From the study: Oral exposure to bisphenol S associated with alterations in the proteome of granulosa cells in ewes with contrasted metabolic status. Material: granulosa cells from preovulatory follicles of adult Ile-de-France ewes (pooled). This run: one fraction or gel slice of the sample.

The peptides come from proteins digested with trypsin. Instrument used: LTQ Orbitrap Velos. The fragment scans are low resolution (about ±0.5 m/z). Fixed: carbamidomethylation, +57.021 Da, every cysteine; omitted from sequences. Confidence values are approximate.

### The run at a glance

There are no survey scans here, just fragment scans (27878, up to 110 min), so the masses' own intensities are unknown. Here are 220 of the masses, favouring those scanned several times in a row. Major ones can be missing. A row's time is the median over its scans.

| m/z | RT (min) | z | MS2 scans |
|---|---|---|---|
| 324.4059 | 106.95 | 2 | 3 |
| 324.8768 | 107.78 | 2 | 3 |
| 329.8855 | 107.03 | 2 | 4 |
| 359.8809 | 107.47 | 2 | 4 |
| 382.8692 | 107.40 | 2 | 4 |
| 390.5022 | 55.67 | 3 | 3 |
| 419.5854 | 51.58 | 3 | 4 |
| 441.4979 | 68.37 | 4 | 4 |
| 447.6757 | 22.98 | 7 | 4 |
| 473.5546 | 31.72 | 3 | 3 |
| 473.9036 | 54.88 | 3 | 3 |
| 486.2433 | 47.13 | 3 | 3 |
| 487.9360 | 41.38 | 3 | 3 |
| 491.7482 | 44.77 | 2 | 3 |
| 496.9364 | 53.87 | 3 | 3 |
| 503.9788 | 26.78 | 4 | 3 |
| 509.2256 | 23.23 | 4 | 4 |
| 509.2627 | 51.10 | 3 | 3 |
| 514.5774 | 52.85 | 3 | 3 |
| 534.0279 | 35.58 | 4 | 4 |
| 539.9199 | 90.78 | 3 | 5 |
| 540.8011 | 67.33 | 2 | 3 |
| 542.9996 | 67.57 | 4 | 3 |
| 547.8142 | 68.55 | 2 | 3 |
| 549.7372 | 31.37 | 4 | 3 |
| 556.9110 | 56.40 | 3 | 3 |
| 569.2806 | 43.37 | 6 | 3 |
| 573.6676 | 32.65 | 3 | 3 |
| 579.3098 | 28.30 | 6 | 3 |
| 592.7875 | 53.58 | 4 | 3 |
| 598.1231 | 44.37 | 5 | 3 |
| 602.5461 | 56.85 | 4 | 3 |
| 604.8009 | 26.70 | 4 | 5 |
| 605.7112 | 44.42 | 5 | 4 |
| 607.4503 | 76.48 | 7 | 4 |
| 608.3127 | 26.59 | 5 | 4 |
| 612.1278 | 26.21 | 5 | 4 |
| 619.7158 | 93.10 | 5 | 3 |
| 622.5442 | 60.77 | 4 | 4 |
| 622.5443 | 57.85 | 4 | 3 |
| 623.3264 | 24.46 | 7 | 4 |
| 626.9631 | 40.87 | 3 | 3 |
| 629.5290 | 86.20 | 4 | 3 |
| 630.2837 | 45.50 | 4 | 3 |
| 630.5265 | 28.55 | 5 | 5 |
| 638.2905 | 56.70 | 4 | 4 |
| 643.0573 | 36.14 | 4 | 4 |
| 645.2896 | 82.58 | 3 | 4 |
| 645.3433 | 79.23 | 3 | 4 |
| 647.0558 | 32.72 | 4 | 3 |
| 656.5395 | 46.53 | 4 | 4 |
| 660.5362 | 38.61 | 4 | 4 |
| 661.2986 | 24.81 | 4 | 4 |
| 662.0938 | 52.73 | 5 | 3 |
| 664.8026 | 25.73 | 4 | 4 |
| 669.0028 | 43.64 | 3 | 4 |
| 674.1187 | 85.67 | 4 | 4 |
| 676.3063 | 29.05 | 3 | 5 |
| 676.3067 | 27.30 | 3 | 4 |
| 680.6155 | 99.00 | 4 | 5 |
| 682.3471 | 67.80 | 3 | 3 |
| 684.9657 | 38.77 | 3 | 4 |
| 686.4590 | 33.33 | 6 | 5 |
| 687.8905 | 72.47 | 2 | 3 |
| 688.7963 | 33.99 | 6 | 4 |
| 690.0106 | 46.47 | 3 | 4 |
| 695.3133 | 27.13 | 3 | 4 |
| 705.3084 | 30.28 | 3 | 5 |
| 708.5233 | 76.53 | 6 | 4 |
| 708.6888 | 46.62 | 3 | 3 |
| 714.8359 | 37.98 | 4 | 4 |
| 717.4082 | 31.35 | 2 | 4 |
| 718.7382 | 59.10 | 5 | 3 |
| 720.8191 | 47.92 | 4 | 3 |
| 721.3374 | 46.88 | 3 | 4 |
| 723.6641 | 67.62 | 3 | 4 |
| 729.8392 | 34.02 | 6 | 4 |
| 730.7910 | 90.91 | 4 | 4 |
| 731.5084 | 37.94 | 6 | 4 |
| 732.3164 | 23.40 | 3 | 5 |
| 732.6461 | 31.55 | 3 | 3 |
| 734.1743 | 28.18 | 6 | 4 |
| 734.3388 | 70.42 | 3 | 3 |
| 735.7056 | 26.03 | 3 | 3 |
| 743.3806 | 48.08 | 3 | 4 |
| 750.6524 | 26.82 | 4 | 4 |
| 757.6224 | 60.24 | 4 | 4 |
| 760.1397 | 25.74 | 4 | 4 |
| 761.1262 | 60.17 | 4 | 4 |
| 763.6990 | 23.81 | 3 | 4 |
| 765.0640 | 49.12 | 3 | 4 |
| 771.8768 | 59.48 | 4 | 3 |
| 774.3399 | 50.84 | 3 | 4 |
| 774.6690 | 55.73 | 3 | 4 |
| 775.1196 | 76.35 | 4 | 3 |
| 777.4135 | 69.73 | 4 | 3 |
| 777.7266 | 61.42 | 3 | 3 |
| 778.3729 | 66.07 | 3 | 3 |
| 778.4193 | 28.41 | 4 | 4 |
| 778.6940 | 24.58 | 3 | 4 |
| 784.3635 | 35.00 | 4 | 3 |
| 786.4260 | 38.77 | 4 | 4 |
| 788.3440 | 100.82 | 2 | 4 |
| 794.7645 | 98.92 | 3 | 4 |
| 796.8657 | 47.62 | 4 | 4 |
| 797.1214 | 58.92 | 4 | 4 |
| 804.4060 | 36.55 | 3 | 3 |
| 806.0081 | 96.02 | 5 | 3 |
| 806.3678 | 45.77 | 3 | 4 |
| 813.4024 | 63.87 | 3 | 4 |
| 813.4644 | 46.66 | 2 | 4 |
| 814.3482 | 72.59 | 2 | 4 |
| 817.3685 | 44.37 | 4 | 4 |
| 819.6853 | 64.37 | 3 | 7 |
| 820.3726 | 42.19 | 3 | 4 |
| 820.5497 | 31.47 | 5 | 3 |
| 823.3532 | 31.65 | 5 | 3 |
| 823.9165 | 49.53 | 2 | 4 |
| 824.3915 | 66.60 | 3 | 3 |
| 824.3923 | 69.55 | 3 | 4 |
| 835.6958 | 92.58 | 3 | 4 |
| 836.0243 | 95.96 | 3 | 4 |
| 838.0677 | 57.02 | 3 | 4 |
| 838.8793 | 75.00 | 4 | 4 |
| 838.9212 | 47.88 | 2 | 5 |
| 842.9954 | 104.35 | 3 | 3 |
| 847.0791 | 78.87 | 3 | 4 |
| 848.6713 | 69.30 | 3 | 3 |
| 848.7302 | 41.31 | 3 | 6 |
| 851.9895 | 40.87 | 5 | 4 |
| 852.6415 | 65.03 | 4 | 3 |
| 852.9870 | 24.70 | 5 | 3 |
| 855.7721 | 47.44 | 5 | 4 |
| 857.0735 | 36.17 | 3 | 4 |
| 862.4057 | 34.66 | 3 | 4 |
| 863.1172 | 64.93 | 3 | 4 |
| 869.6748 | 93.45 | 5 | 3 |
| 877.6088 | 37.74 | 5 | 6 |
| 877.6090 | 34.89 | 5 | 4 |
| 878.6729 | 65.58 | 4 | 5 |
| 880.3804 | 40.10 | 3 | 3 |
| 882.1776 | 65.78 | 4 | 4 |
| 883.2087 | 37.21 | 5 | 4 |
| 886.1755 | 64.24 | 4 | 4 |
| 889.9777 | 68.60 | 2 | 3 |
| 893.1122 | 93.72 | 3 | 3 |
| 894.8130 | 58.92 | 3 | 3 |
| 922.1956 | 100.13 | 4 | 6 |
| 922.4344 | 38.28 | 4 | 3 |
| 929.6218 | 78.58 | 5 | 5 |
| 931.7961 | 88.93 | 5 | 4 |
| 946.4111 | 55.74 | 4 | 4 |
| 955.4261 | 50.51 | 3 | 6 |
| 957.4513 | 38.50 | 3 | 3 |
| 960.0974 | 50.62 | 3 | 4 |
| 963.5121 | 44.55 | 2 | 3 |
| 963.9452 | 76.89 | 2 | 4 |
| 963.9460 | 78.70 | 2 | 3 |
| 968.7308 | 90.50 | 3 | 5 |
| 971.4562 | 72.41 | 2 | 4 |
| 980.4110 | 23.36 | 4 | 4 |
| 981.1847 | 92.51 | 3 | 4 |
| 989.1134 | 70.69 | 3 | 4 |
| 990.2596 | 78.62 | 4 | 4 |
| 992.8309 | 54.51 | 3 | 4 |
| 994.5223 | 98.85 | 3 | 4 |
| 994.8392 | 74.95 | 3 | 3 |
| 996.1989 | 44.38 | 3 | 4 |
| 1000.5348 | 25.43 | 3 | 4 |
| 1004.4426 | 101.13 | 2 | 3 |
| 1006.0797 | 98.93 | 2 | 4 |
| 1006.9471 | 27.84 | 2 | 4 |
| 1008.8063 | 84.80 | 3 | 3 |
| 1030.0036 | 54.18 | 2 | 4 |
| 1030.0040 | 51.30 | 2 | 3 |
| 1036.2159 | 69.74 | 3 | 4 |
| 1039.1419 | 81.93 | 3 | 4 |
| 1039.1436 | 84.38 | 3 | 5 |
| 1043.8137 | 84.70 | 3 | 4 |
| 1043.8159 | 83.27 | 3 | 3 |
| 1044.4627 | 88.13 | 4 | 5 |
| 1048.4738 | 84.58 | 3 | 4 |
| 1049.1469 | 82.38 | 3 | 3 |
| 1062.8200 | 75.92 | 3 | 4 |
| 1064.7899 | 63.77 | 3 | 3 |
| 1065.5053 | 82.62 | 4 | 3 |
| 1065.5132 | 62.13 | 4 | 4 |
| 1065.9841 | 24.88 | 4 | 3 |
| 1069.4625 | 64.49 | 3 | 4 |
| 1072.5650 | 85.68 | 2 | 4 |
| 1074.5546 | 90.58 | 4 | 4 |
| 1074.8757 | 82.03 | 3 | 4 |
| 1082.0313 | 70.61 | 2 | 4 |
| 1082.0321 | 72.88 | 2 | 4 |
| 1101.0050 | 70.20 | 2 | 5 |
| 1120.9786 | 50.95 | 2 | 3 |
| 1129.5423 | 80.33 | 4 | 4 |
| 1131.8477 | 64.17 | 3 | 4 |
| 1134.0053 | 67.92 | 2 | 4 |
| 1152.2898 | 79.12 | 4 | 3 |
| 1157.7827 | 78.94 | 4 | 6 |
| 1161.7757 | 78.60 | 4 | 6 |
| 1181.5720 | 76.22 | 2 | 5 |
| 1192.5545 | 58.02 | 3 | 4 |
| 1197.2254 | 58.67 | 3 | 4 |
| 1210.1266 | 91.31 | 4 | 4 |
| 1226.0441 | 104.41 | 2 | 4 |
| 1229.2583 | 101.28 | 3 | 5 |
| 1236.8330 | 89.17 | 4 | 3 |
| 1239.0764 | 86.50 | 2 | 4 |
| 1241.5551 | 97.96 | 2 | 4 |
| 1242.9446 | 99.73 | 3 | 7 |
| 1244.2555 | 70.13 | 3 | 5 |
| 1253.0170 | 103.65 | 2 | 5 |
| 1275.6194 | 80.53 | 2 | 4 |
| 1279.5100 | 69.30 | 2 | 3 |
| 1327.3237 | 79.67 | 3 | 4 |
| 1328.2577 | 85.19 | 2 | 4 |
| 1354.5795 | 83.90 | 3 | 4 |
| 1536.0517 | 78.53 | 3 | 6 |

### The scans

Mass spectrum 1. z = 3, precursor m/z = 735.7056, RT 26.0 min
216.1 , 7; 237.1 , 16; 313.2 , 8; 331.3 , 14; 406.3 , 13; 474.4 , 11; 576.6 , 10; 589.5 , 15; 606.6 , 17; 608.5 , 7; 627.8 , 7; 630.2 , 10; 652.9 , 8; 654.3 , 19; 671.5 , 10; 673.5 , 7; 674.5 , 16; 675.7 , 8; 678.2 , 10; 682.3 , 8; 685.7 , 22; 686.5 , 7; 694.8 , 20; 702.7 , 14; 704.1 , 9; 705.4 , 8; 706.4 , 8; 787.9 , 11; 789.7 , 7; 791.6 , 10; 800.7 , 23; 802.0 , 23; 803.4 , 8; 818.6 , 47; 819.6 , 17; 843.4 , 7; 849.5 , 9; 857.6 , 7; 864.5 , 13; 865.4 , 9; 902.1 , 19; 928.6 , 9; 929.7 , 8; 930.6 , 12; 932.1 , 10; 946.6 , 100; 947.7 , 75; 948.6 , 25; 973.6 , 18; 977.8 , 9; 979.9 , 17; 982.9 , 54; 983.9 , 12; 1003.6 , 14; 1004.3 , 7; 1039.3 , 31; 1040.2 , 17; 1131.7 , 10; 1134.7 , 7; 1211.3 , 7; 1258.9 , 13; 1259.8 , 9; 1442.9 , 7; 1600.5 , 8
Peptide candidates:
  KISYNPDEPSKPSNIESATK - 99%
From: Fibrinogen gamma chain (FGG, A0AC11BYL8)
Annotation:
406.3  y4
849.5  y8
946.6  y9
1258.9  y12
694.8  y13++
800.7  y15++
857.6  y16++
982.9  y18++
1039.3  y19++
606.6  b5
818.6  b7
1131.7  b10
979.9  b18++
928.6  y9-H2O
791.6  y15-H2O++
973.6  y18-H2O++
589.5  b5-NH3
685.7  y13-H2O++ or b6-H2O
819.6  b7 M+1

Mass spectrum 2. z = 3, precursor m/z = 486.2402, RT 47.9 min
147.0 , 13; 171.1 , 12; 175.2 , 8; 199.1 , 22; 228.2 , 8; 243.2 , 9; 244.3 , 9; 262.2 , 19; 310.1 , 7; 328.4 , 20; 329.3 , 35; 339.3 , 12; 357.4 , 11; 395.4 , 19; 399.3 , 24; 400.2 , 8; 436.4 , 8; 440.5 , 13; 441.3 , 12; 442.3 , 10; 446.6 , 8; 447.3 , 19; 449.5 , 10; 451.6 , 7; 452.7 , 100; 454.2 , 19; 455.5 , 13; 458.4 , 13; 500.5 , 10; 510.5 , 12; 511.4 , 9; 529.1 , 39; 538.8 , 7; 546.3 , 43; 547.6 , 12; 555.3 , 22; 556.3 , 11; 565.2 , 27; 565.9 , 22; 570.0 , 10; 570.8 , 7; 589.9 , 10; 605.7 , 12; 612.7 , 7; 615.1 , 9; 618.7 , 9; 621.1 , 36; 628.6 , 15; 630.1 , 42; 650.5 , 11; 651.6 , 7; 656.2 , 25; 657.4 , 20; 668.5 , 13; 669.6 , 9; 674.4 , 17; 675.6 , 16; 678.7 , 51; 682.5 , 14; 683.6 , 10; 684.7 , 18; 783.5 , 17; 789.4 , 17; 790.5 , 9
Peptide candidates:
  TPELNLDQFHDK - 99%
From: Calnexin (CANX, A0AC11DFG2)
Annotation:
147.0  y1
262.2  y2
399.3  y3
546.3  y4
674.4  y5
789.4  y6
395.4  y6++
451.6  y7++
630.1  y10++
678.7  y11++
452.7  y11+++
199.1  b2
555.3  b5
668.5  b6
783.5  b7
310.1  b3-H2O
400.2  y3 M+1
790.5  y6 M+1

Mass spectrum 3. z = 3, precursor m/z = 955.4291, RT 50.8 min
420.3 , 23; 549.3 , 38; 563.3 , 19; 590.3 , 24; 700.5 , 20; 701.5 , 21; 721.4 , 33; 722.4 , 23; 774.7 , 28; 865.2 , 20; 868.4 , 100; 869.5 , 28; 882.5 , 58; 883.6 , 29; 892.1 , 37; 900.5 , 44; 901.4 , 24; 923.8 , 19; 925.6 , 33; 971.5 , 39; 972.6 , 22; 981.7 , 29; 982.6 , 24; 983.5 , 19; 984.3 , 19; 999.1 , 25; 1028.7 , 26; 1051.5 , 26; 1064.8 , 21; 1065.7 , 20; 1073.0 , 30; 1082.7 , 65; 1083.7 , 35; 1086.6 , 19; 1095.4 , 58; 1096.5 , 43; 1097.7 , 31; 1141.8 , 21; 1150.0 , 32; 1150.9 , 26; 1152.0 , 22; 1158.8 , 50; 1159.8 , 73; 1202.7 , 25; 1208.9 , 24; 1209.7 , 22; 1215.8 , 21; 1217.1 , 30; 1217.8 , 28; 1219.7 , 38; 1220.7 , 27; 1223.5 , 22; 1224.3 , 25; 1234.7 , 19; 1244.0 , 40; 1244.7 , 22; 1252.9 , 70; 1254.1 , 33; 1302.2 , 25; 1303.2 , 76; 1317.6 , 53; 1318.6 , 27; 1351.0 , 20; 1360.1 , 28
Peptide candidates:
  TCVADESHAGCEKSLHTLFGDELCK - 99%
From: Albumin (ALB, P02769, Bos taurus), a common contaminant
Annotation:
420.3  y3
549.3  y4
721.4  y6
868.4  y7
981.7  y8
1082.7  y9
1219.7  y10
774.7  y13++
1051.5  y18++
1095.4  y19++
1159.8  y20++
1217.1  y21++
1252.9  y22++
1302.2  y23++
900.5  b8
971.5  b9
1317.6  b12
892.1  b16++
999.1  b18++
1073.0  b19++
1158.8  b21++
1223.5  b22++
1202.7  y10-NH3
882.5  b8-H2O
701.5  y12-H2O++ or y18+++
869.5  y7 M+1
883.6  b8-H2O M+1
901.4  b8 M+1
972.6  b9 M+1
1083.7  y9 M+1
1220.7  y10 M+1
1318.6  b12 M+1

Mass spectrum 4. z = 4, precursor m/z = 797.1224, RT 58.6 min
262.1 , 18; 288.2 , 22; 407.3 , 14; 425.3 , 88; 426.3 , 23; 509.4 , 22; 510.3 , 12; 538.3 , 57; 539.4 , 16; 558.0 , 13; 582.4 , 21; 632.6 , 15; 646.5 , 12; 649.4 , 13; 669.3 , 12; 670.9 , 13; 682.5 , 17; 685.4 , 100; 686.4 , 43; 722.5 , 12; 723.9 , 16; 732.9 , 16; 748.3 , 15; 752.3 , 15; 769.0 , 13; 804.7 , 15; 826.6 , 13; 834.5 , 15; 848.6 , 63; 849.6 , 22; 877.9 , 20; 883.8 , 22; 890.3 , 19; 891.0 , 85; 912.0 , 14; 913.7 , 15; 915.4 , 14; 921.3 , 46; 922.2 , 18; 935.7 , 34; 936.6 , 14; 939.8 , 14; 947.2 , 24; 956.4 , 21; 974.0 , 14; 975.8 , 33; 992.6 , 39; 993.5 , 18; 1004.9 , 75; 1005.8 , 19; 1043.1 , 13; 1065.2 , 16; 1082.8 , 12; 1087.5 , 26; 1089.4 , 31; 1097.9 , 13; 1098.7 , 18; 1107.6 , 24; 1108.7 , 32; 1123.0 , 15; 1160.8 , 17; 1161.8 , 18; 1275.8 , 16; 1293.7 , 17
Peptide candidates:
  ARQPESEDKYGTTTSQLDADGSYFLYSR - 99%
From: Uncharacterized protein (A0AC11DIZ4)
Annotation:
262.1  y2
425.3  y3
538.3  y4
685.4  y5
848.6  y6
935.7  y7
992.6  y8
1107.6  y9
1293.7  y11
582.4  b5
669.3  b6
826.6  b15++
947.2  b17++
1097.9  b20++
883.8  b24+++
921.3  b25+++
975.8  b26+++
407.3  y3-H2O
1004.9  b18++ or b27+++
426.3  y3 M+1
539.4  y4 M+1
686.4  y5 M+1
849.6  y6 M+1
936.6  y7 M+1
993.5  y8 M+1

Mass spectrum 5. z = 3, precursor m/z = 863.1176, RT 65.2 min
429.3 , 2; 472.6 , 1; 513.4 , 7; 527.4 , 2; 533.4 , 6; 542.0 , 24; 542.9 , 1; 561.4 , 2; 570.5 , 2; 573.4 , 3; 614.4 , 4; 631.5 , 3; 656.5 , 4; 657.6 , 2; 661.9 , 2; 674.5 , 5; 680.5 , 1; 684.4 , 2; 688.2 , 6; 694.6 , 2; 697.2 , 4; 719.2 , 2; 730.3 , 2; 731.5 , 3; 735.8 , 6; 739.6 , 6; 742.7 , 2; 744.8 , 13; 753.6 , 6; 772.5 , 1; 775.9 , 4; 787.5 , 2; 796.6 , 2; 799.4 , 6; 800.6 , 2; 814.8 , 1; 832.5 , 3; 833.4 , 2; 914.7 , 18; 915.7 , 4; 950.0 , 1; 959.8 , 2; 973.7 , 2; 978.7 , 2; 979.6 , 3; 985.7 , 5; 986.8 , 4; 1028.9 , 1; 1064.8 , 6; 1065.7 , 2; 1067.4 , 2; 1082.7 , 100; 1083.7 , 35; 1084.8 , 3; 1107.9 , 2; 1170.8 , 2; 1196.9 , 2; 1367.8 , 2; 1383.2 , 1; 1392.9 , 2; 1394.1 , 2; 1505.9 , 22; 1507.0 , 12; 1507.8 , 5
Peptide candidates:
  TKTETITGFQVDAIPAN[+0.9840]GQTPIQR - 98%
From: Fibronectin (JEQ12_009821, A0A6P3E1Q0)
Annotation:
513.4  y4
614.4  y5
799.4  y7
985.7  y9
1082.7  y10
542.0  y10++
674.5  b6
832.5  b8
979.6  b9
697.2  b13++
1505.9  b14
753.6  b14++
656.5  b6-H2O
533.4  a5
744.8  b14-H2O++ or b14-NH3++
914.7  b18-H2O++ or y8
657.6  b6-H2O M+1
833.4  b8 M+1
986.8  y9 M+1
1083.7  y10 M+1
1507.0  b14 M+1

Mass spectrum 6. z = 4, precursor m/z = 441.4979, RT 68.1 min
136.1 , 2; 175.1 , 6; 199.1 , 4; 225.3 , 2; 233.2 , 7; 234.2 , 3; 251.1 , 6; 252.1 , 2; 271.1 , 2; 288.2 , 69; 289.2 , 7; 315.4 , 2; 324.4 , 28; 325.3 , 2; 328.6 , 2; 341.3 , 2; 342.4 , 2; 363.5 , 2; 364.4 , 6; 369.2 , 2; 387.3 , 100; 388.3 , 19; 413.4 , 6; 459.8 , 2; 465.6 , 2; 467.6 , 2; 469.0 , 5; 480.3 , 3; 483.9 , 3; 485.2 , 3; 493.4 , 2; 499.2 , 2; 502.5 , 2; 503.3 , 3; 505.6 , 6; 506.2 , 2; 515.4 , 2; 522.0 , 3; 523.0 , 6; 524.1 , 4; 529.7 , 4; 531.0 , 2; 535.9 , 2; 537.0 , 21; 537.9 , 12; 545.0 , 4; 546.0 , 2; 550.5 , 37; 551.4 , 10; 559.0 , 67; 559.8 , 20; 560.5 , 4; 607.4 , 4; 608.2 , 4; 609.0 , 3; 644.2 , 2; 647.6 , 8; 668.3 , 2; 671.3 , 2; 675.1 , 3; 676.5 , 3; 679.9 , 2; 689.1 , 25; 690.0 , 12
Peptide candidates:
  CLKVGMLKEGM[+15.9949]LVLR - 80%
  CLKVGM[+15.9949]LKEGMLVLR - 15%
Same sequence; the site is what is uncertain.
From: Nuclear receptor domain-containing protein (JEQ12_003558, A0A836CYB7)
Annotation (best match):
175.1  y1
288.2  y2
387.3  y3
324.4  y5++
559.0  b10++
689.1  b12++
388.3  y3 M+1

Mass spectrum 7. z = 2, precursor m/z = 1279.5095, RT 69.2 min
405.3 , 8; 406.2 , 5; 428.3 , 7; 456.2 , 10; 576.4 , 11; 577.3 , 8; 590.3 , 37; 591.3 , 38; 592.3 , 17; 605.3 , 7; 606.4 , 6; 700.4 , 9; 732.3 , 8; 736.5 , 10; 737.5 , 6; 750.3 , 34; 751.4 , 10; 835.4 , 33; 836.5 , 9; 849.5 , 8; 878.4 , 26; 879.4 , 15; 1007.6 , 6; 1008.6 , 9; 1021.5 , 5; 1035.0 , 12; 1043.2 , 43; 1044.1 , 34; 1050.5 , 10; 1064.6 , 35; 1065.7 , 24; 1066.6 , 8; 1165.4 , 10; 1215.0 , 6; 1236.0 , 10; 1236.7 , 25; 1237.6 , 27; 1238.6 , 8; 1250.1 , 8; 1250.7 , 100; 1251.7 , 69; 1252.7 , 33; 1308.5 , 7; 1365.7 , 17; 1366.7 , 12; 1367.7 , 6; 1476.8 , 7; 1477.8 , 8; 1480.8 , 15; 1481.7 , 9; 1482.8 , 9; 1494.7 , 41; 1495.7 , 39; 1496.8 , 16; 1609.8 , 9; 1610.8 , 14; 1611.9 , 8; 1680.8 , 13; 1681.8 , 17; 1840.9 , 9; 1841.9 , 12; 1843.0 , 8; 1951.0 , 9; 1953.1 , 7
Peptide candidates:
  ETGWPFCADEDWGEKCPSGCR[+14.0157] - 80%
From: Fibrinogen alpha chain (FGA, A0AC11E6W8), if the peptide is right
Annotation:
590.3  y5
750.3  y6
1007.6  y8
1250.7  y10
1365.7  y11
1494.7  y12
1609.8  y13
1840.9  y15
1043.2  y17++
1215.0  y20++
1308.5  b11
732.3  y6-H2O
1477.8  y12-NH3
456.2  b4-H2O
700.4  b6-H2O
878.4  b7 or y7
1064.6  y9 or b9
1680.8  y14 or b14
751.4  y6 M+1
1251.7  y10 M+1
1366.7  y11 M+1
1495.7  y12 M+1
1841.9  y15 M+1

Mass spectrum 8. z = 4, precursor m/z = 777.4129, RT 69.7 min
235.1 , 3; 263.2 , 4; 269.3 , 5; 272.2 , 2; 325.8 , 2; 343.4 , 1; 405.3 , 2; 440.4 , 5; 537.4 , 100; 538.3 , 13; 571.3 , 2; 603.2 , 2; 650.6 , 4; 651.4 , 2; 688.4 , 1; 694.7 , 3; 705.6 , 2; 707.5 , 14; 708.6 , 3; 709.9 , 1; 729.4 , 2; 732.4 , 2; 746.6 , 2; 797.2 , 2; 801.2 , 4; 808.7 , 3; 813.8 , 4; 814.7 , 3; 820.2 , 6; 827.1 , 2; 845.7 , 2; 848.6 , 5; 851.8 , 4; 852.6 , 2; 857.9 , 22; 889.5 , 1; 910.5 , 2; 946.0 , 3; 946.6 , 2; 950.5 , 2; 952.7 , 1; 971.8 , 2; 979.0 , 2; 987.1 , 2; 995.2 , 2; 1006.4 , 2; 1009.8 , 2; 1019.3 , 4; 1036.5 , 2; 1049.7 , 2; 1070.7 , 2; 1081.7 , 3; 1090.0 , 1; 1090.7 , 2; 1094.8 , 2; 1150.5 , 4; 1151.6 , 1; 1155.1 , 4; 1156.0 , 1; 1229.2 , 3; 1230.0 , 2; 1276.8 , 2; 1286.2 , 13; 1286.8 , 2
Peptide candidates:
  VYEGERPLTKDNHLLGTFDLTGIPPAPR - 99%
From: Endoplasmic reticulum chaperone BIP (JEQ12_013547, A0A6P3EAN0)
Annotation:
272.2  y2
440.4  y4
537.4  y5
269.3  y5++
650.6  y6
707.5  y7
808.7  y8
263.2  b2
1229.2  b22++
1286.2  b23++
857.9  b23+++
1276.8  b23-H2O++
235.1  a2
538.3  y5 M+1
651.4  y6 M+1
708.6  y7 M+1

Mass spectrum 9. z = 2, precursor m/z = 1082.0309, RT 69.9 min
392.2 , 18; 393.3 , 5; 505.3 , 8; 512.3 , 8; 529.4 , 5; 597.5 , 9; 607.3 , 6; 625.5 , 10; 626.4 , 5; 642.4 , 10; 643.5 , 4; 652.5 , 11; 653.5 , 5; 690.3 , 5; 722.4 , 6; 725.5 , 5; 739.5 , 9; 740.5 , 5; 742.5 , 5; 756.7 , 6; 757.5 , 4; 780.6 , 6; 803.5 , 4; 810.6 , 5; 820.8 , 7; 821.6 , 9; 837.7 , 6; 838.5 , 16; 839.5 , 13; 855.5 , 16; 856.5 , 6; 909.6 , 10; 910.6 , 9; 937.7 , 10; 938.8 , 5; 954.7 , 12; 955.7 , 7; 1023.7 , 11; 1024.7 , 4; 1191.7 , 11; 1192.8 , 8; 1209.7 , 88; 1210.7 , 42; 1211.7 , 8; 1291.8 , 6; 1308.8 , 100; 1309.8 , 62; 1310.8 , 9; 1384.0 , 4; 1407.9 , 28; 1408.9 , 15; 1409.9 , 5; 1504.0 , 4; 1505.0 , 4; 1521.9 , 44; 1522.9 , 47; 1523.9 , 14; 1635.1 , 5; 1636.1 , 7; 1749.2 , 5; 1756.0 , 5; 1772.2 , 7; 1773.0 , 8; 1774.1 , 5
Peptide candidates:
  LGEDNINVVEGNEQFISASK - 99%
From: Serine protease 1 (PRSS1, P00760, Bos taurus), a common contaminant
Annotation:
392.2  y4
505.3  y5
652.5  y6
780.6  y7
909.6  y8
1023.7  y9
1209.7  y11
1308.8  y12
1407.9  y13
1521.9  y14
1635.1  y15
1749.2  y16
529.4  b5
642.4  b6
855.5  b8
954.7  b9
1384.0  b13
1772.2  b16
1191.7  y11-H2O
1291.8  y12-NH3
1504.0  y14-H2O
512.3  b5-NH3
625.5  b6-NH3
739.5  b7-NH3
837.7  b8-H2O
838.5  b8-NH3
937.7  b9-NH3
393.3  y4 M+1
626.4  b6-NH3 M+1
643.5  b6 M+1
653.5  y6 M+1
740.5  b7-NH3 M+1
856.5  b8 M+1
938.8  b9-NH3 M+1
955.7  b9 M+1
1024.7  y9 M+1
1210.7  y11 M+1
1309.8  y12 M+1
1408.9  y13 M+1
1505.0  y14-H2O M+1
1522.9  y14 M+1
1773.0  b16 M+1

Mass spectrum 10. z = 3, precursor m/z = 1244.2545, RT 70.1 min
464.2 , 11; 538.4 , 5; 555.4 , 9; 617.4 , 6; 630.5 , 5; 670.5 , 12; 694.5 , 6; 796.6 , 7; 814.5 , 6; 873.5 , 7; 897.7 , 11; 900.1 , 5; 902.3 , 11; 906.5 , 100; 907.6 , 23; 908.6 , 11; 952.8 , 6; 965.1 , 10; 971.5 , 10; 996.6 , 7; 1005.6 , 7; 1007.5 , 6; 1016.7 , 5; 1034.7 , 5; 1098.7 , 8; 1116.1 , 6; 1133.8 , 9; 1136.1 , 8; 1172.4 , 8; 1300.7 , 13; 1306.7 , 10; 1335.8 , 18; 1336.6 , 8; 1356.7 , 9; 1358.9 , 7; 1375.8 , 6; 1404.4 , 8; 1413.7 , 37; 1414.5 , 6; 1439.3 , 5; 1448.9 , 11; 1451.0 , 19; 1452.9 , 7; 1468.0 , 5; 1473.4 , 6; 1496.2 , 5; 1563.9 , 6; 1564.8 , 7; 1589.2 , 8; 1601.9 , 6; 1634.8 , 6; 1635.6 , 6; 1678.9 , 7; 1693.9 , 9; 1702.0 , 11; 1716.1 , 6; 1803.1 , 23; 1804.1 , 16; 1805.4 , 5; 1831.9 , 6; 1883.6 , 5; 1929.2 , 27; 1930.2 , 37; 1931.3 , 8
Peptide candidates:
  TLNPEYLGQDGVQREEVPAADLSDQVPDTESETK - 90%
From: Complement C3 (JEQ12_016412, A0A836AC75)
Annotation:
464.2  y4
694.5  y6
906.5  y8
1005.6  y9
1133.8  y10
1335.8  y12
1448.9  y13
1563.9  y14
1634.8  y15
1803.1  y17
902.3  y17++
1300.7  y24++
1451.0  y27++
1589.2  y29++
1702.0  y31++
555.4  b5
1016.7  b9
1929.2  b17
965.1  b17++
538.4  b5-NH3
814.5  b7-NH3
1404.4  b26-H2O++
1452.9  b27-H2O++
907.6  y8 M+1
1336.6  y12 M+1
1564.8  y14 M+1
1804.1  y17 M+1
1930.2  b17 M+1

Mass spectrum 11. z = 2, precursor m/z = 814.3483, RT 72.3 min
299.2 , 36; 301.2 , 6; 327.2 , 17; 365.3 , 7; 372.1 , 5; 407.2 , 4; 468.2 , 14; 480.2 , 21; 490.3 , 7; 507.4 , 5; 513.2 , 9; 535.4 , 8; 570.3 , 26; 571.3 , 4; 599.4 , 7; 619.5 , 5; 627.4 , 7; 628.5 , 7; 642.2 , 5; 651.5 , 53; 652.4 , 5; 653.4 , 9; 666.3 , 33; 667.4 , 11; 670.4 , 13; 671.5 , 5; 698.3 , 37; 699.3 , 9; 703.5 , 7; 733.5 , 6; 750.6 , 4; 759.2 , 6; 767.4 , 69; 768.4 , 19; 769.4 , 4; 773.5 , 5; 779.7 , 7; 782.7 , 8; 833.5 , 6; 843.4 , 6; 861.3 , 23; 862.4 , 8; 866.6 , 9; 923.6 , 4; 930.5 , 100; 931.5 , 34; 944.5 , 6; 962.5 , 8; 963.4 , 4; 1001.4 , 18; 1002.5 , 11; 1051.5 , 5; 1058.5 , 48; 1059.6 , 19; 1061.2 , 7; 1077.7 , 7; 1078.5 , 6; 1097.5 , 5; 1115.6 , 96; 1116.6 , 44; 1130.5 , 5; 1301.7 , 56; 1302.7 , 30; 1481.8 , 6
Peptide candidates:
  YYWGGAYTWDM[+15.9949]AK - 99%
From: Fibrinogen beta chain (JEQ12_007054, A0A836CUX2)
Annotation:
365.3  y3
480.2  y4
666.3  y5
767.4  y6
930.5  y7
1001.4  y8
1058.5  y9
1115.6  y10
1301.7  y11
651.5  y11++
327.2  b2
513.2  b3
570.3  b4
627.4  b5
698.3  b6
861.3  b7
962.5  b8
1097.5  y10-H2O
843.4  b7-H2O
944.5  b8-H2O
1130.5  b9-H2O
299.2  a2
599.4  a5
670.4  a6
571.3  b4 M+1
667.4  y5 M+1
699.3  b6 M+1
768.4  y6 M+1
862.4  b7 M+1
931.5  y7 M+1
963.4  b8 M+1
1002.5  y8 M+1
1059.6  y9 M+1
1116.6  y10 M+1
1302.7  y11 M+1

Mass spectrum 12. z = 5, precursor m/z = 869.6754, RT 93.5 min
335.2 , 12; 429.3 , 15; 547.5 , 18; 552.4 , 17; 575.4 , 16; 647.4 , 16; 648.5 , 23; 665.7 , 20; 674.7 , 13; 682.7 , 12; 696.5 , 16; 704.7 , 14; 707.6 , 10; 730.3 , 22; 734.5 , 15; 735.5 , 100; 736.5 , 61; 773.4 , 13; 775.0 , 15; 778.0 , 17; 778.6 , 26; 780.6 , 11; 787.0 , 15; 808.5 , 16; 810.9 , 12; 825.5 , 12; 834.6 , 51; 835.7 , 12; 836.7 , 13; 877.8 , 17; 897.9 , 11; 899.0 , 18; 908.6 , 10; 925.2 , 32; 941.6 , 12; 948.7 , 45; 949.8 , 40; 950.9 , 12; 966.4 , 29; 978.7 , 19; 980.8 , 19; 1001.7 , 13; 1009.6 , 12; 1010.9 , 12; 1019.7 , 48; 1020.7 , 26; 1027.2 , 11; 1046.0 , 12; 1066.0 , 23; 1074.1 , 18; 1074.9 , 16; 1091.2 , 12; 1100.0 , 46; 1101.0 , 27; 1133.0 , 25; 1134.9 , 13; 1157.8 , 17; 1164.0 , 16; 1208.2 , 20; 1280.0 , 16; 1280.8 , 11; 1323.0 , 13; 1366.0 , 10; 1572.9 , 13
Peptide candidates:
  LLSHTLLVTLACHLPNDFTPAVHASLDKFLANVSTVLTSK - 99%
From: a variant or close relative of Hemoglobin subunit alpha-1/2 (P68240)
Annotation:
335.2  y3
547.5  y5
648.5  y6
735.5  y7
834.6  y8
948.7  y9
1019.7  y10
1280.0  y12
704.7  y13++
1100.0  y21++
925.2  y26+++
552.4  b5
665.7  b6
778.6  b7
877.8  b8
978.7  b9
1323.0  b12
1572.9  b14
787.0  b14++
647.4  b6-H2O
1134.9  a11
736.5  y7 M+1
1020.7  y10 M+1
1280.8  y12 M+1

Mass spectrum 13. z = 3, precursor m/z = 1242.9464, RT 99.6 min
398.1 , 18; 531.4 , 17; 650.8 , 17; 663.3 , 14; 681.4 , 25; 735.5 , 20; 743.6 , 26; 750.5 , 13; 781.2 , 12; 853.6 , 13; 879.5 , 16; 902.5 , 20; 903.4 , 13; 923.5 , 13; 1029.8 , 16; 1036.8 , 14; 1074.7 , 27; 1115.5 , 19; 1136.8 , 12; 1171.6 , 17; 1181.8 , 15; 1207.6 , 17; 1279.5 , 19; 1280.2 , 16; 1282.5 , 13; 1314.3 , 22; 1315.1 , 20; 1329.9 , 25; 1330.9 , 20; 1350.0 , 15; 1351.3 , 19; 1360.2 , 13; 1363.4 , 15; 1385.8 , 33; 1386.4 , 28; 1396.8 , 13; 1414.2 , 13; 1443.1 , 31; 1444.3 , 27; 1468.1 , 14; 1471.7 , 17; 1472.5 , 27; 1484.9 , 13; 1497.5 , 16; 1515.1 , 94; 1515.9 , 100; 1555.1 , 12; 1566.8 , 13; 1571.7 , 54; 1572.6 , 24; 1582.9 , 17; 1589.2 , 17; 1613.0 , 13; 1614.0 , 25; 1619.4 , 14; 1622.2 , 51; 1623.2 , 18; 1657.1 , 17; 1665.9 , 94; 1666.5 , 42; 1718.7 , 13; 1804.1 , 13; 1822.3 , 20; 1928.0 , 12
Peptide candidates:
  TGPAASTLSDGAAAEALVESSEVAVIGFFKDVESDSAK - 90%
From: Protein disulfide-isomerase (JEQ12_002549, A0A835ZYF0)
Annotation:
735.5  y7
1329.9  y12
1443.1  y13
1613.0  y15
1928.0  y18
1314.3  y25++
1350.0  y26++
1414.2  y28++
1471.7  y29++
1515.1  y30++
1571.7  y31++
1622.2  y32++
1029.8  b12
1171.6  b14
1484.9  b17
1330.9  y12 M+1

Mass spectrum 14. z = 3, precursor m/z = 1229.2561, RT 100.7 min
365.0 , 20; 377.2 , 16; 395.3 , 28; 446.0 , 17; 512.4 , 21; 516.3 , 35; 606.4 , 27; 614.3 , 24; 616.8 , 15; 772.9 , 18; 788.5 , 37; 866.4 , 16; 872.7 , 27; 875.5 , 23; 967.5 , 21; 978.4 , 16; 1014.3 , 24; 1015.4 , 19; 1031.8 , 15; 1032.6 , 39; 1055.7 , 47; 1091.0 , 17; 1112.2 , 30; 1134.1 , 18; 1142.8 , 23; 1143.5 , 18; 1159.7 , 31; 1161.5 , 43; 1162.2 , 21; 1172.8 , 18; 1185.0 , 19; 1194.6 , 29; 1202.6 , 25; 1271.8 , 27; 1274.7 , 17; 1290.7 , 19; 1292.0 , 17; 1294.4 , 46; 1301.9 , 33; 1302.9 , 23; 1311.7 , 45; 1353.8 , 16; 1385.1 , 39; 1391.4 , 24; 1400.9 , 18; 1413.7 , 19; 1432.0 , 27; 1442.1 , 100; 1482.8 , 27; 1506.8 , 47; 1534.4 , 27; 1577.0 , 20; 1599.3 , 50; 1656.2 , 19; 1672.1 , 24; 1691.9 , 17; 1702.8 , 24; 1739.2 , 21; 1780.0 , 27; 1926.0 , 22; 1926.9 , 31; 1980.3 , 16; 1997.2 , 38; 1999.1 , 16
Peptide candidates:
  FNDLGEENFQGLVLIAFSQYLQQCPFDEHVK - 90%
From: Albumin (ALB, P14639)
Annotation:
512.4  y4
1031.8  y8
516.3  y8++
1159.7  y9
1400.9  y11
1691.9  y13
1926.0  y15
1997.2  y16
1055.7  y17++
1112.2  y18++
1161.5  y19++
377.2  b3
1194.6  b10
1577.0  b14
1143.5  b20++
1301.9  y22-H2O++
788.5  b7-NH3
1926.9  y15 M+1

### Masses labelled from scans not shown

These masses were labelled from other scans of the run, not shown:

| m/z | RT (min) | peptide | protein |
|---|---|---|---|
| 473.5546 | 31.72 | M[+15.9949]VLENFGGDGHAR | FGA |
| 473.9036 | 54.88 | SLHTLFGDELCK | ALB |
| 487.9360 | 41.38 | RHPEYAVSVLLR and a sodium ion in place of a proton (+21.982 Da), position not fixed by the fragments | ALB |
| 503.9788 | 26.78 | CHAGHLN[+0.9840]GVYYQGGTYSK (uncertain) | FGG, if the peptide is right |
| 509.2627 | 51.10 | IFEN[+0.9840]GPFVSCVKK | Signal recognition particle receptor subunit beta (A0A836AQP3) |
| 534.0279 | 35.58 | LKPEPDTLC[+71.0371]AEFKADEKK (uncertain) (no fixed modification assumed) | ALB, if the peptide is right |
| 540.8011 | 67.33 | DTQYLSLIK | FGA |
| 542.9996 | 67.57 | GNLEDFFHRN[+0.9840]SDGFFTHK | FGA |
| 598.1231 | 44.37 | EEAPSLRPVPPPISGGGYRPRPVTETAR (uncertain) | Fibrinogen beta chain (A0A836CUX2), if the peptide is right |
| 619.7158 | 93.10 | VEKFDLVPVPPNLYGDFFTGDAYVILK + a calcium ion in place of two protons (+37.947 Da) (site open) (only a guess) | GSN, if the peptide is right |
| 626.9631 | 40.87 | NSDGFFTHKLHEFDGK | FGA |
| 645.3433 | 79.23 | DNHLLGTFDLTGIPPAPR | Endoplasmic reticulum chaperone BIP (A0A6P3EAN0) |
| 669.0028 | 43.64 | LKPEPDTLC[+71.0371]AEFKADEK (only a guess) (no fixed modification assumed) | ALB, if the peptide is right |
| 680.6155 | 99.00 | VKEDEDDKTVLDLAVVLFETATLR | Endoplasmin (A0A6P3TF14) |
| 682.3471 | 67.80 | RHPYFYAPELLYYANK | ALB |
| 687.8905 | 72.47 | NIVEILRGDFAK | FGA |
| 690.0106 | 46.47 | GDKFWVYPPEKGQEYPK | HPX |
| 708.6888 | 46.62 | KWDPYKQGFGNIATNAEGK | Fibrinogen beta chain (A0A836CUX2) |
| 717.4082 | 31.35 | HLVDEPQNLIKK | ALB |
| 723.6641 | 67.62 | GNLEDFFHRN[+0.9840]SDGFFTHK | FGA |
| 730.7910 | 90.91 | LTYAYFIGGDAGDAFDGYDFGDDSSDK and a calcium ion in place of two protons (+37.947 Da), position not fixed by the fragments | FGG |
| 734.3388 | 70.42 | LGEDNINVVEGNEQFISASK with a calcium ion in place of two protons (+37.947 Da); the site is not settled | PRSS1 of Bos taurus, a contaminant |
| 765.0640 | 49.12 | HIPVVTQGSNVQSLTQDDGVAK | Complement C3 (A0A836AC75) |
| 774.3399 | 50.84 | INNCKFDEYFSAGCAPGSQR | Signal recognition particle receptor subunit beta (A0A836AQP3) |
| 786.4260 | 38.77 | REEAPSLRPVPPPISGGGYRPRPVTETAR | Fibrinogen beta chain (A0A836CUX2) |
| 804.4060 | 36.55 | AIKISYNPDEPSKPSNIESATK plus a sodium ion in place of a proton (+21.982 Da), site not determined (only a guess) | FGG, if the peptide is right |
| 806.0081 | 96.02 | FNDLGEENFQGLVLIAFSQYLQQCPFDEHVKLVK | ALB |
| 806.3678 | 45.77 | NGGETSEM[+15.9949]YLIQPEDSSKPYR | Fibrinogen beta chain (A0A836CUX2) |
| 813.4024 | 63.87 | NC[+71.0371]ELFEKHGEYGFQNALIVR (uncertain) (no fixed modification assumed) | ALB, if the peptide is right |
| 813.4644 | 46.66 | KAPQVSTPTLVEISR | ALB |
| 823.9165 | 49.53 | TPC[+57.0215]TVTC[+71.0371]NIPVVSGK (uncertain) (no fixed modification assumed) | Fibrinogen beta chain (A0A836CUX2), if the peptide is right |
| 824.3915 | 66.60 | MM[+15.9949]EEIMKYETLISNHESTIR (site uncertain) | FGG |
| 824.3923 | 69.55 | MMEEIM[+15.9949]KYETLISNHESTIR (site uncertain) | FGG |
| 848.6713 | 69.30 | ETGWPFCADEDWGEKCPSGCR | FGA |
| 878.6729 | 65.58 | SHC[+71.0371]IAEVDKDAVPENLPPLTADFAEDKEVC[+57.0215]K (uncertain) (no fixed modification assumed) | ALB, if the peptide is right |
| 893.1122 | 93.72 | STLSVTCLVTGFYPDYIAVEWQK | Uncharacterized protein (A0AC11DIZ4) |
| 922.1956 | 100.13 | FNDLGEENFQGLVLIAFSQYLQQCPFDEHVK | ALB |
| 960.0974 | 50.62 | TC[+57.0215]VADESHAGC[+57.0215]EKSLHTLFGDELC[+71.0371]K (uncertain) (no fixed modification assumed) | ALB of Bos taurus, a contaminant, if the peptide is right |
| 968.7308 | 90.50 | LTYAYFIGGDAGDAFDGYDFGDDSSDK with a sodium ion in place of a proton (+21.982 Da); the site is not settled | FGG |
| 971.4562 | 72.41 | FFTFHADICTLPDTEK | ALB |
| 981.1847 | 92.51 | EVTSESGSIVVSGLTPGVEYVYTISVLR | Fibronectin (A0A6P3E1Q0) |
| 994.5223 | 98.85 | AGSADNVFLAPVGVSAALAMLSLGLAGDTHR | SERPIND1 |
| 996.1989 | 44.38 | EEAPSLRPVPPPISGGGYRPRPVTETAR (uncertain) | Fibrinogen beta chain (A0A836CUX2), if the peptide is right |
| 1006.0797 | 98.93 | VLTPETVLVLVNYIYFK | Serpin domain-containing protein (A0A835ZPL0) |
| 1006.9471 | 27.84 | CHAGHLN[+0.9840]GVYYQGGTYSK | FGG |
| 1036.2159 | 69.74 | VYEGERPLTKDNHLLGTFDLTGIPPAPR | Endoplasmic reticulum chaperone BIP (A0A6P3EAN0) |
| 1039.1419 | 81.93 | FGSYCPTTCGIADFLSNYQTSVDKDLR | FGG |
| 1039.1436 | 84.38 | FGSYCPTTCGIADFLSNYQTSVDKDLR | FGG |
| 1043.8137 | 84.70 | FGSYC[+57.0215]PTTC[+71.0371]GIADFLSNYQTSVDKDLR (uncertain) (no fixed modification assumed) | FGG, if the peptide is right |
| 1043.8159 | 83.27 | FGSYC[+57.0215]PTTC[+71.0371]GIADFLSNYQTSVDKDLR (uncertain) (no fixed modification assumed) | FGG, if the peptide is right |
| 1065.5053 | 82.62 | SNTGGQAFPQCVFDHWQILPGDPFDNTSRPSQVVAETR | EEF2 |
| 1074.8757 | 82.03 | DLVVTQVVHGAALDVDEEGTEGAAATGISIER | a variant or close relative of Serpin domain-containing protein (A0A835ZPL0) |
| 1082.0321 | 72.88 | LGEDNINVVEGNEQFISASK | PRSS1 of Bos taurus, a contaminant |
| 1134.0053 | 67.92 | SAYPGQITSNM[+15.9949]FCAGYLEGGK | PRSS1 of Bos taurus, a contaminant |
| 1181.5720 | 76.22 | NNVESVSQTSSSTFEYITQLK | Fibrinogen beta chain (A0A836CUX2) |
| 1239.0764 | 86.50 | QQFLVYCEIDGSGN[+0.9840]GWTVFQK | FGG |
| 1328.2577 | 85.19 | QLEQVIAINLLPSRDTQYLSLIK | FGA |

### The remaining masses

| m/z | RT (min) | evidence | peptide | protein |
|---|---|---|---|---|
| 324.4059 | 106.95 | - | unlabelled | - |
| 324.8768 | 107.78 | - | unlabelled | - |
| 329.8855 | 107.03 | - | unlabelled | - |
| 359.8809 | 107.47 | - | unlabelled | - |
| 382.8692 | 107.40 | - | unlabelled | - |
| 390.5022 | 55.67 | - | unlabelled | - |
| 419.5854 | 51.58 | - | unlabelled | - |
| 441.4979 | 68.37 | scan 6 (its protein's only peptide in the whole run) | CLKVGMLKEGM[+15.9949]LVLR (site uncertain) | Nuclear receptor domain-containing protein (A0A836CYB7) (rests on one peptide) |
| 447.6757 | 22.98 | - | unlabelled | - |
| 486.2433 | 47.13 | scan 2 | TPELNLDQFHDK | CANX |
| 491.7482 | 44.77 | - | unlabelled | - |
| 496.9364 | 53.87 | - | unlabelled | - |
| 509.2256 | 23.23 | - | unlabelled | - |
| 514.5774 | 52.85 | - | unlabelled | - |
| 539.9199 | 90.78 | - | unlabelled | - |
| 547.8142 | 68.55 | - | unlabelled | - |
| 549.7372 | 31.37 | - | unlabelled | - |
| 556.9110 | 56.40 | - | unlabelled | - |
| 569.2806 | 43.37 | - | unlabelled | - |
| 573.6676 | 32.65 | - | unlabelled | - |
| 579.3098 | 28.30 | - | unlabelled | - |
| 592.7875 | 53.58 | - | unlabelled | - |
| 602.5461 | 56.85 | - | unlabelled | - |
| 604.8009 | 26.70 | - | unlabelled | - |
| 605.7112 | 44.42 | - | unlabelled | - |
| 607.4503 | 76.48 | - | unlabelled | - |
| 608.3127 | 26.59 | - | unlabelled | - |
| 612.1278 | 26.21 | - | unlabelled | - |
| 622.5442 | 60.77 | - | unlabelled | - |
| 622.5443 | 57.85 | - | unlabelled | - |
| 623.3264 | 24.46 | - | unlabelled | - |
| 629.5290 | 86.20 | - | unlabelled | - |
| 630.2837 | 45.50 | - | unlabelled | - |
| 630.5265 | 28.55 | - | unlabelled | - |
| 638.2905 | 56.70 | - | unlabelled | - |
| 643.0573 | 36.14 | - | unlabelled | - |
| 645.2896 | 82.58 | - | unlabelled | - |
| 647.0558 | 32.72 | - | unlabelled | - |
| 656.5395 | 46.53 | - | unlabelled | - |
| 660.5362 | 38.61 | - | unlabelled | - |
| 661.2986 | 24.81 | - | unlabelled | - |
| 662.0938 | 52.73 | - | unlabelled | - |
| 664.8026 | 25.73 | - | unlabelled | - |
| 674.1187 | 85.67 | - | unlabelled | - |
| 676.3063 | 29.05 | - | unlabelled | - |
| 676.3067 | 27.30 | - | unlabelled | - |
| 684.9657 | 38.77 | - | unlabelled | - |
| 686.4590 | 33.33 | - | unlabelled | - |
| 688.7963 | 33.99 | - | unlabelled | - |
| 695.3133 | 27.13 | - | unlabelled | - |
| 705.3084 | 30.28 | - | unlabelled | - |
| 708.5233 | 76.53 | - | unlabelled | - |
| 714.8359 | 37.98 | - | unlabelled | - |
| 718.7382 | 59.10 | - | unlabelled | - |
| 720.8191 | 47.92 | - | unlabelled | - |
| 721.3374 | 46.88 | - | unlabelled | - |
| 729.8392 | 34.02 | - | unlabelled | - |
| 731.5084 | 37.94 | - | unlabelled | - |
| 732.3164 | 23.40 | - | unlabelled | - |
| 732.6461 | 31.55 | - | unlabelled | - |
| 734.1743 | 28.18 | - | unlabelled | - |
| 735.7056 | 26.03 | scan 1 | KISYNPDEPSKPSNIESATK | FGG |
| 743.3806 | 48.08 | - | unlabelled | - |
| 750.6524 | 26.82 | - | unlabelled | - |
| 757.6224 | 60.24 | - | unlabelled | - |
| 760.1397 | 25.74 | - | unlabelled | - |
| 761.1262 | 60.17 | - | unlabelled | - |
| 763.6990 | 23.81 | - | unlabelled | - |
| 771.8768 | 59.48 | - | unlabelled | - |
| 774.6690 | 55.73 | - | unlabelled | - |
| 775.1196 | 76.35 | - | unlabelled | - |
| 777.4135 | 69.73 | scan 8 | VYEGERPLTKDNHLLGTFDLTGIPPAPR | Endoplasmic reticulum chaperone BIP (A0A6P3EAN0) |
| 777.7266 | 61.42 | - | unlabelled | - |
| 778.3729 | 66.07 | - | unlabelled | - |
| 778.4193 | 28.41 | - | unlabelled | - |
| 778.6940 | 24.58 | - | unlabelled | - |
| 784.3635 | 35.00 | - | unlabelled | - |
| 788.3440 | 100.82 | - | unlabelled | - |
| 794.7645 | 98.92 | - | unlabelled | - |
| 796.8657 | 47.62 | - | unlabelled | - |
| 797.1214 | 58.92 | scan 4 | ARQPESEDKYGTTTSQLDADGSYFLYSR | Uncharacterized protein (A0AC11DIZ4) |
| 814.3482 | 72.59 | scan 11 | YYWGGAYTWDM[+15.9949]AK | Fibrinogen beta chain (A0A836CUX2) |
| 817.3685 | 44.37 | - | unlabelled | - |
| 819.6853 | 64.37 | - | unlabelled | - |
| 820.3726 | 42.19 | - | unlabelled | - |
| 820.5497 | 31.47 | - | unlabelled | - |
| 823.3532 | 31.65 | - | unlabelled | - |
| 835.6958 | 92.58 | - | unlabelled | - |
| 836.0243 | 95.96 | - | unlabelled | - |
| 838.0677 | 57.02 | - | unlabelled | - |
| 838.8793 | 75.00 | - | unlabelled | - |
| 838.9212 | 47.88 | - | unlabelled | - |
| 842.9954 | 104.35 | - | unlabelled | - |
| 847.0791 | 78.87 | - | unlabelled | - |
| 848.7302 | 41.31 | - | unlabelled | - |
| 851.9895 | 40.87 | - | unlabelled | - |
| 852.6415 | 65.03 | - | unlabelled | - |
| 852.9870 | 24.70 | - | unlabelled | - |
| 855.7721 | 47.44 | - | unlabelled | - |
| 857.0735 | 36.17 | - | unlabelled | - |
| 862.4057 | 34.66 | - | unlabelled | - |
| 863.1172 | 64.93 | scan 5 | TKTETITGFQVDAIPAN[+0.9840]GQTPIQR | Fibronectin (A0A6P3E1Q0) |
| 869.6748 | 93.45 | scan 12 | LLSHTLLVTLACHLPNDFTPAVHASLDKFLANVSTVLTSK | a variant or close relative of Hemoglobin subunit alpha-1/2 (P68240) |
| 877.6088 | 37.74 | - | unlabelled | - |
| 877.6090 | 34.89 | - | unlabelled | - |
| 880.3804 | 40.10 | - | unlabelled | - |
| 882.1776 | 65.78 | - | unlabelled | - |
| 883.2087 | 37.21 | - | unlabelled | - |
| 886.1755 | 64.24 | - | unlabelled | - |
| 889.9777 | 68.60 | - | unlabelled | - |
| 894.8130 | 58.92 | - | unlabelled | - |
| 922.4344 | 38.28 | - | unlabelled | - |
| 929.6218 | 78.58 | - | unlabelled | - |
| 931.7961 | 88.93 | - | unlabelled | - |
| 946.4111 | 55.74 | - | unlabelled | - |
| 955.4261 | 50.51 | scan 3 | TCVADESHAGCEKSLHTLFGDELCK | ALB of Bos taurus, a contaminant |
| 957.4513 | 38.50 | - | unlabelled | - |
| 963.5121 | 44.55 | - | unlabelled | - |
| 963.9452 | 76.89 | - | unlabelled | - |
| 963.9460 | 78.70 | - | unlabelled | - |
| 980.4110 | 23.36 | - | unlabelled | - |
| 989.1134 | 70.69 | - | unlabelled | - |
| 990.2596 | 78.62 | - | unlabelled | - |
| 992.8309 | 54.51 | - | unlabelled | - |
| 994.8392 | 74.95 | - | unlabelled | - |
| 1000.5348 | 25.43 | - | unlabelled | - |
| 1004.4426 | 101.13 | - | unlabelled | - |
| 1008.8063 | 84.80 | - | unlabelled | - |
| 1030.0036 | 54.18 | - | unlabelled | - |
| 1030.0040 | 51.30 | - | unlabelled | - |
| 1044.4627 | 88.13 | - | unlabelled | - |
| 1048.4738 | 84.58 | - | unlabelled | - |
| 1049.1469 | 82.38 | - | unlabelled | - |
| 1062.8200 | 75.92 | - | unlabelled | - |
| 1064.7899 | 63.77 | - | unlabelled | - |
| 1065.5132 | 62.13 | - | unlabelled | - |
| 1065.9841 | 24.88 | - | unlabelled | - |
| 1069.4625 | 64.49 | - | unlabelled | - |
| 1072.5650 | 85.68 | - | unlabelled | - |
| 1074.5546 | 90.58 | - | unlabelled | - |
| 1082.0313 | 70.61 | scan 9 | LGEDNINVVEGNEQFISASK | PRSS1 of Bos taurus, a contaminant |
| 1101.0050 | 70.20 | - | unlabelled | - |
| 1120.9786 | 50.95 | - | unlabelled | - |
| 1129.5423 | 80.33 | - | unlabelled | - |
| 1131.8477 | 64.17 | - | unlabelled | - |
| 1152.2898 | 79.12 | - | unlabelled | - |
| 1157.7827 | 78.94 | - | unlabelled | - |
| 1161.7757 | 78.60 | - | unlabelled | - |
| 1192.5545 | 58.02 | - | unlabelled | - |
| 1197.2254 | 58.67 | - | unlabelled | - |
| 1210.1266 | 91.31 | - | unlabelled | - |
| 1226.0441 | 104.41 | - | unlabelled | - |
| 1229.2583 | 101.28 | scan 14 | FNDLGEENFQGLVLIAFSQYLQQCPFDEHVK | ALB |
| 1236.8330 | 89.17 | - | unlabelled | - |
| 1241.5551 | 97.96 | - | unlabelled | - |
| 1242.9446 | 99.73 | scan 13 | TGPAASTLSDGAAAEALVESSEVAVIGFFKDVESDSAK | Protein disulfide-isomerase (A0A835ZYF0) |
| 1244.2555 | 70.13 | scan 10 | TLNPEYLGQDGVQREEVPAADLSDQVPDTESETK | Complement C3 (A0A836AC75) |
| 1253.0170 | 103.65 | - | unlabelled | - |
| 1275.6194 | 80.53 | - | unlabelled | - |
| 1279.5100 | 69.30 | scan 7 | ETGWPFCADEDWGEKCPSGCR[+14.0157] (uncertain) | FGA, if the peptide is right |
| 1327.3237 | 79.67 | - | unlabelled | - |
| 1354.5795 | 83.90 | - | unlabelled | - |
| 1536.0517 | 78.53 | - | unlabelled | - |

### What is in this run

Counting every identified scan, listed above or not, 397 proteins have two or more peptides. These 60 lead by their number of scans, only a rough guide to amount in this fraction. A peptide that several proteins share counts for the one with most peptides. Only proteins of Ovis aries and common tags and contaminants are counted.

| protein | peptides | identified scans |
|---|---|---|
| Albumin (ALB, P14639) | 86 | 466 |
| Fibrinogen alpha chain (FGA, A0AC11E6W8) | 69 | 410 |
| Fibrinogen gamma chain (FGG, A0AC11BYL8) | 49 | 406 |
| Fibrinogen beta chain (JEQ12_007054, A0A836CUX2) | 61 | 348 |
| Complement C3 (JEQ12_016412, A0A836AC75) | 126 | 298 |
| Signal recognition particle receptor subunit beta (JEQ12_001804, A0A836AQP3) | 78 | 257 |
| Fibronectin (JEQ12_009821, A0A6P3E1Q0) | 74 | 227 |
| Endoplasmic reticulum chaperone BIP (JEQ12_013547, A0A6P3EAN0) | 47 | 158 |
| C4a anaphylatoxin (JEQ12_010475, A0A836CVH6) | 68 | 133 |
| Uncharacterized protein (A0AC11DIZ4) | 25 | 117 |
| Endoplasmin (JEQ12_014739, A0A6P3TF14) | 50 | 116 |
| Ceruloplasmin (CP, Q9XT27) | 40 | 100 |
| Neutral alpha-glucosidase AB (JEQ12_011139, A0A835ZMS9) | 40 | 73 |
| Serpin domain-containing protein (JEQ12_008022, A0A835ZPL0) | 27 | 69 |
| Hemoglobin subunit beta (HBB, P02075) | 19 | 66 |
| Complement C5 (C5, A0AC11CZJ3) | 39 | 64 |
| 5'-nucleotidase ecto (NT5E, A0AC11AXC4) | 26 | 64 |
| Hemoglobin subunit alpha-1/2 (P68240) | 16 | 63 |
| Protein disulfide-isomerase (JEQ12_002549, A0A835ZYF0) | 26 | 61 |
| CXADR-like membrane protein (JEQ12_006026, A0A835ZSZ7) | 27 | 60 |
| Hypoxia up-regulated 1 (HYOU1, A0AC11BLX1) | 34 | 59 |
| Ig-like domain-containing protein (JEQ12_005802, A0A836CZR9) | 25 | 58 |
| Serine protease 1 (PRSS1, P00760, Bos taurus), a common contaminant | 9 | 57 |
| Alpha-2-macroglobulin (JEQ12_014972, A0A836D4P6) | 37 | 56 |
| Inter-alpha-trypsin inhibitor heavy chain H4 (JEQ12_008387, A0A835ZW72) | 26 | 56 |
| Calnexin (CANX, A0AC11DFG2) | 24 | 50 |
| Gelsolin (GSN, A0AC11AS51) | 20 | 47 |
| Plasminogen (JEQ12_018991, A0A836D3E0) | 24 | 44 |
| Protein disulfide isomerase family A member 3 (PDIA3, A0AC11CY82) | 24 | 44 |
| Heparan sulfate proteoglycan 2 (HSPG2, A0AC11C1J8) | 35 | 43 |
| Ribophorin I (RPN1, A0AC11BZ03) | 25 | 41 |
| Sushi domain-containing protein (JEQ12_003536, A0A836A4R9) | 22 | 39 |
| Uncharacterized protein (JEQ12_010399, A0A836CS67) | 25 | 38 |
| Lamin-B1 (JEQ12_016559, A0A6P3E4M2) | 24 | 38 |
| Ig-like domain-containing protein (JEQ12_007521, A0A836CU14) | 11 | 38 |
| Protein disulfide-isomerase A4 (JEQ12_015860, A0A6P7E144) | 24 | 36 |
| Histone H2A (JEQ12_000787, A0A836D6V4) | 15 | 36 |
| Complement C2 (JEQ12_010483, A0A835ZVB8) | 22 | 35 |
| Prothrombin (JEQ12_006507, A0A835ZZW7) | 11 | 35 |
| Clathrin heavy chain (CLTC, A0AC11BNJ1) | 27 | 34 |
| Vimentin (JEQ12_004197, A0A6P3EK74) | 23 | 33 |
| Keratin, type II cytoskeletal 1 (KRT1, P04264, Homo sapiens), a common contaminant | 22 | 33 |
| Complement component 4 binding protein alpha (C4BPA, A0AC11EDG7) | 18 | 33 |
| Elongation factor 2 (EEF2, A0A6P3TM14) | 18 | 31 |
| Serpin H1 (JEQ12_006379, A0A836CUZ5) | 18 | 31 |
| Cytoskeleton-associated protein 4 (JEQ12_014754, A0A836AKH0) | 22 | 30 |
| Aconitase 2 (ACO2, A0AC11DBY7) | 21 | 28 |
| Heat shock protein 90 alpha family class A member 1 (HSP90AA1, A0AC11BLB7) | 18 | 27 |
| Tubulin alpha 1b (TUBA1B, A0AC11ARH8) | 15 | 26 |
| Albumin (ALB, P02769, Bos taurus), a common contaminant | 4 | 26 |
| Pyruvate carboxylase (JEQ12_011296, A0A835ZXR0) | 21 | 25 |
| UDP-glucose ceramide glucosyltransferase-like 1 (JEQ12_009402, A0A836AN82) | 20 | 25 |
| Inter-alpha-trypsin inhibitor heavy chain 1 (ITIH1, A0AC11CK49) | 18 | 25 |
| Coagulation factor XIII A chain (JEQ12_010816, A0A835ZX10) | 18 | 25 |
| ATP synthase subunit alpha (JEQ12_012011, A0A8N7XJ64) | 18 | 24 |
| Heterogeneous nuclear ribonucleoprotein U (HNRNPU, A0AC11AXX0) | 16 | 24 |
| Protein disulfide-isomerase A6 (PDIA6, A0A6P3YI89) | 15 | 24 |
| ADP/ATP translocase (JEQ12_019587, A0A6P3CX08) | 14 | 24 |
| Lon peptidase 1, mitochondrial (LONP1, A0AC11CB04) | 19 | 23 |
| Hyaluronan and proteoglycan link protein 3 (JEQ12_007709, A0A835ZXX5) | 12 | 22 |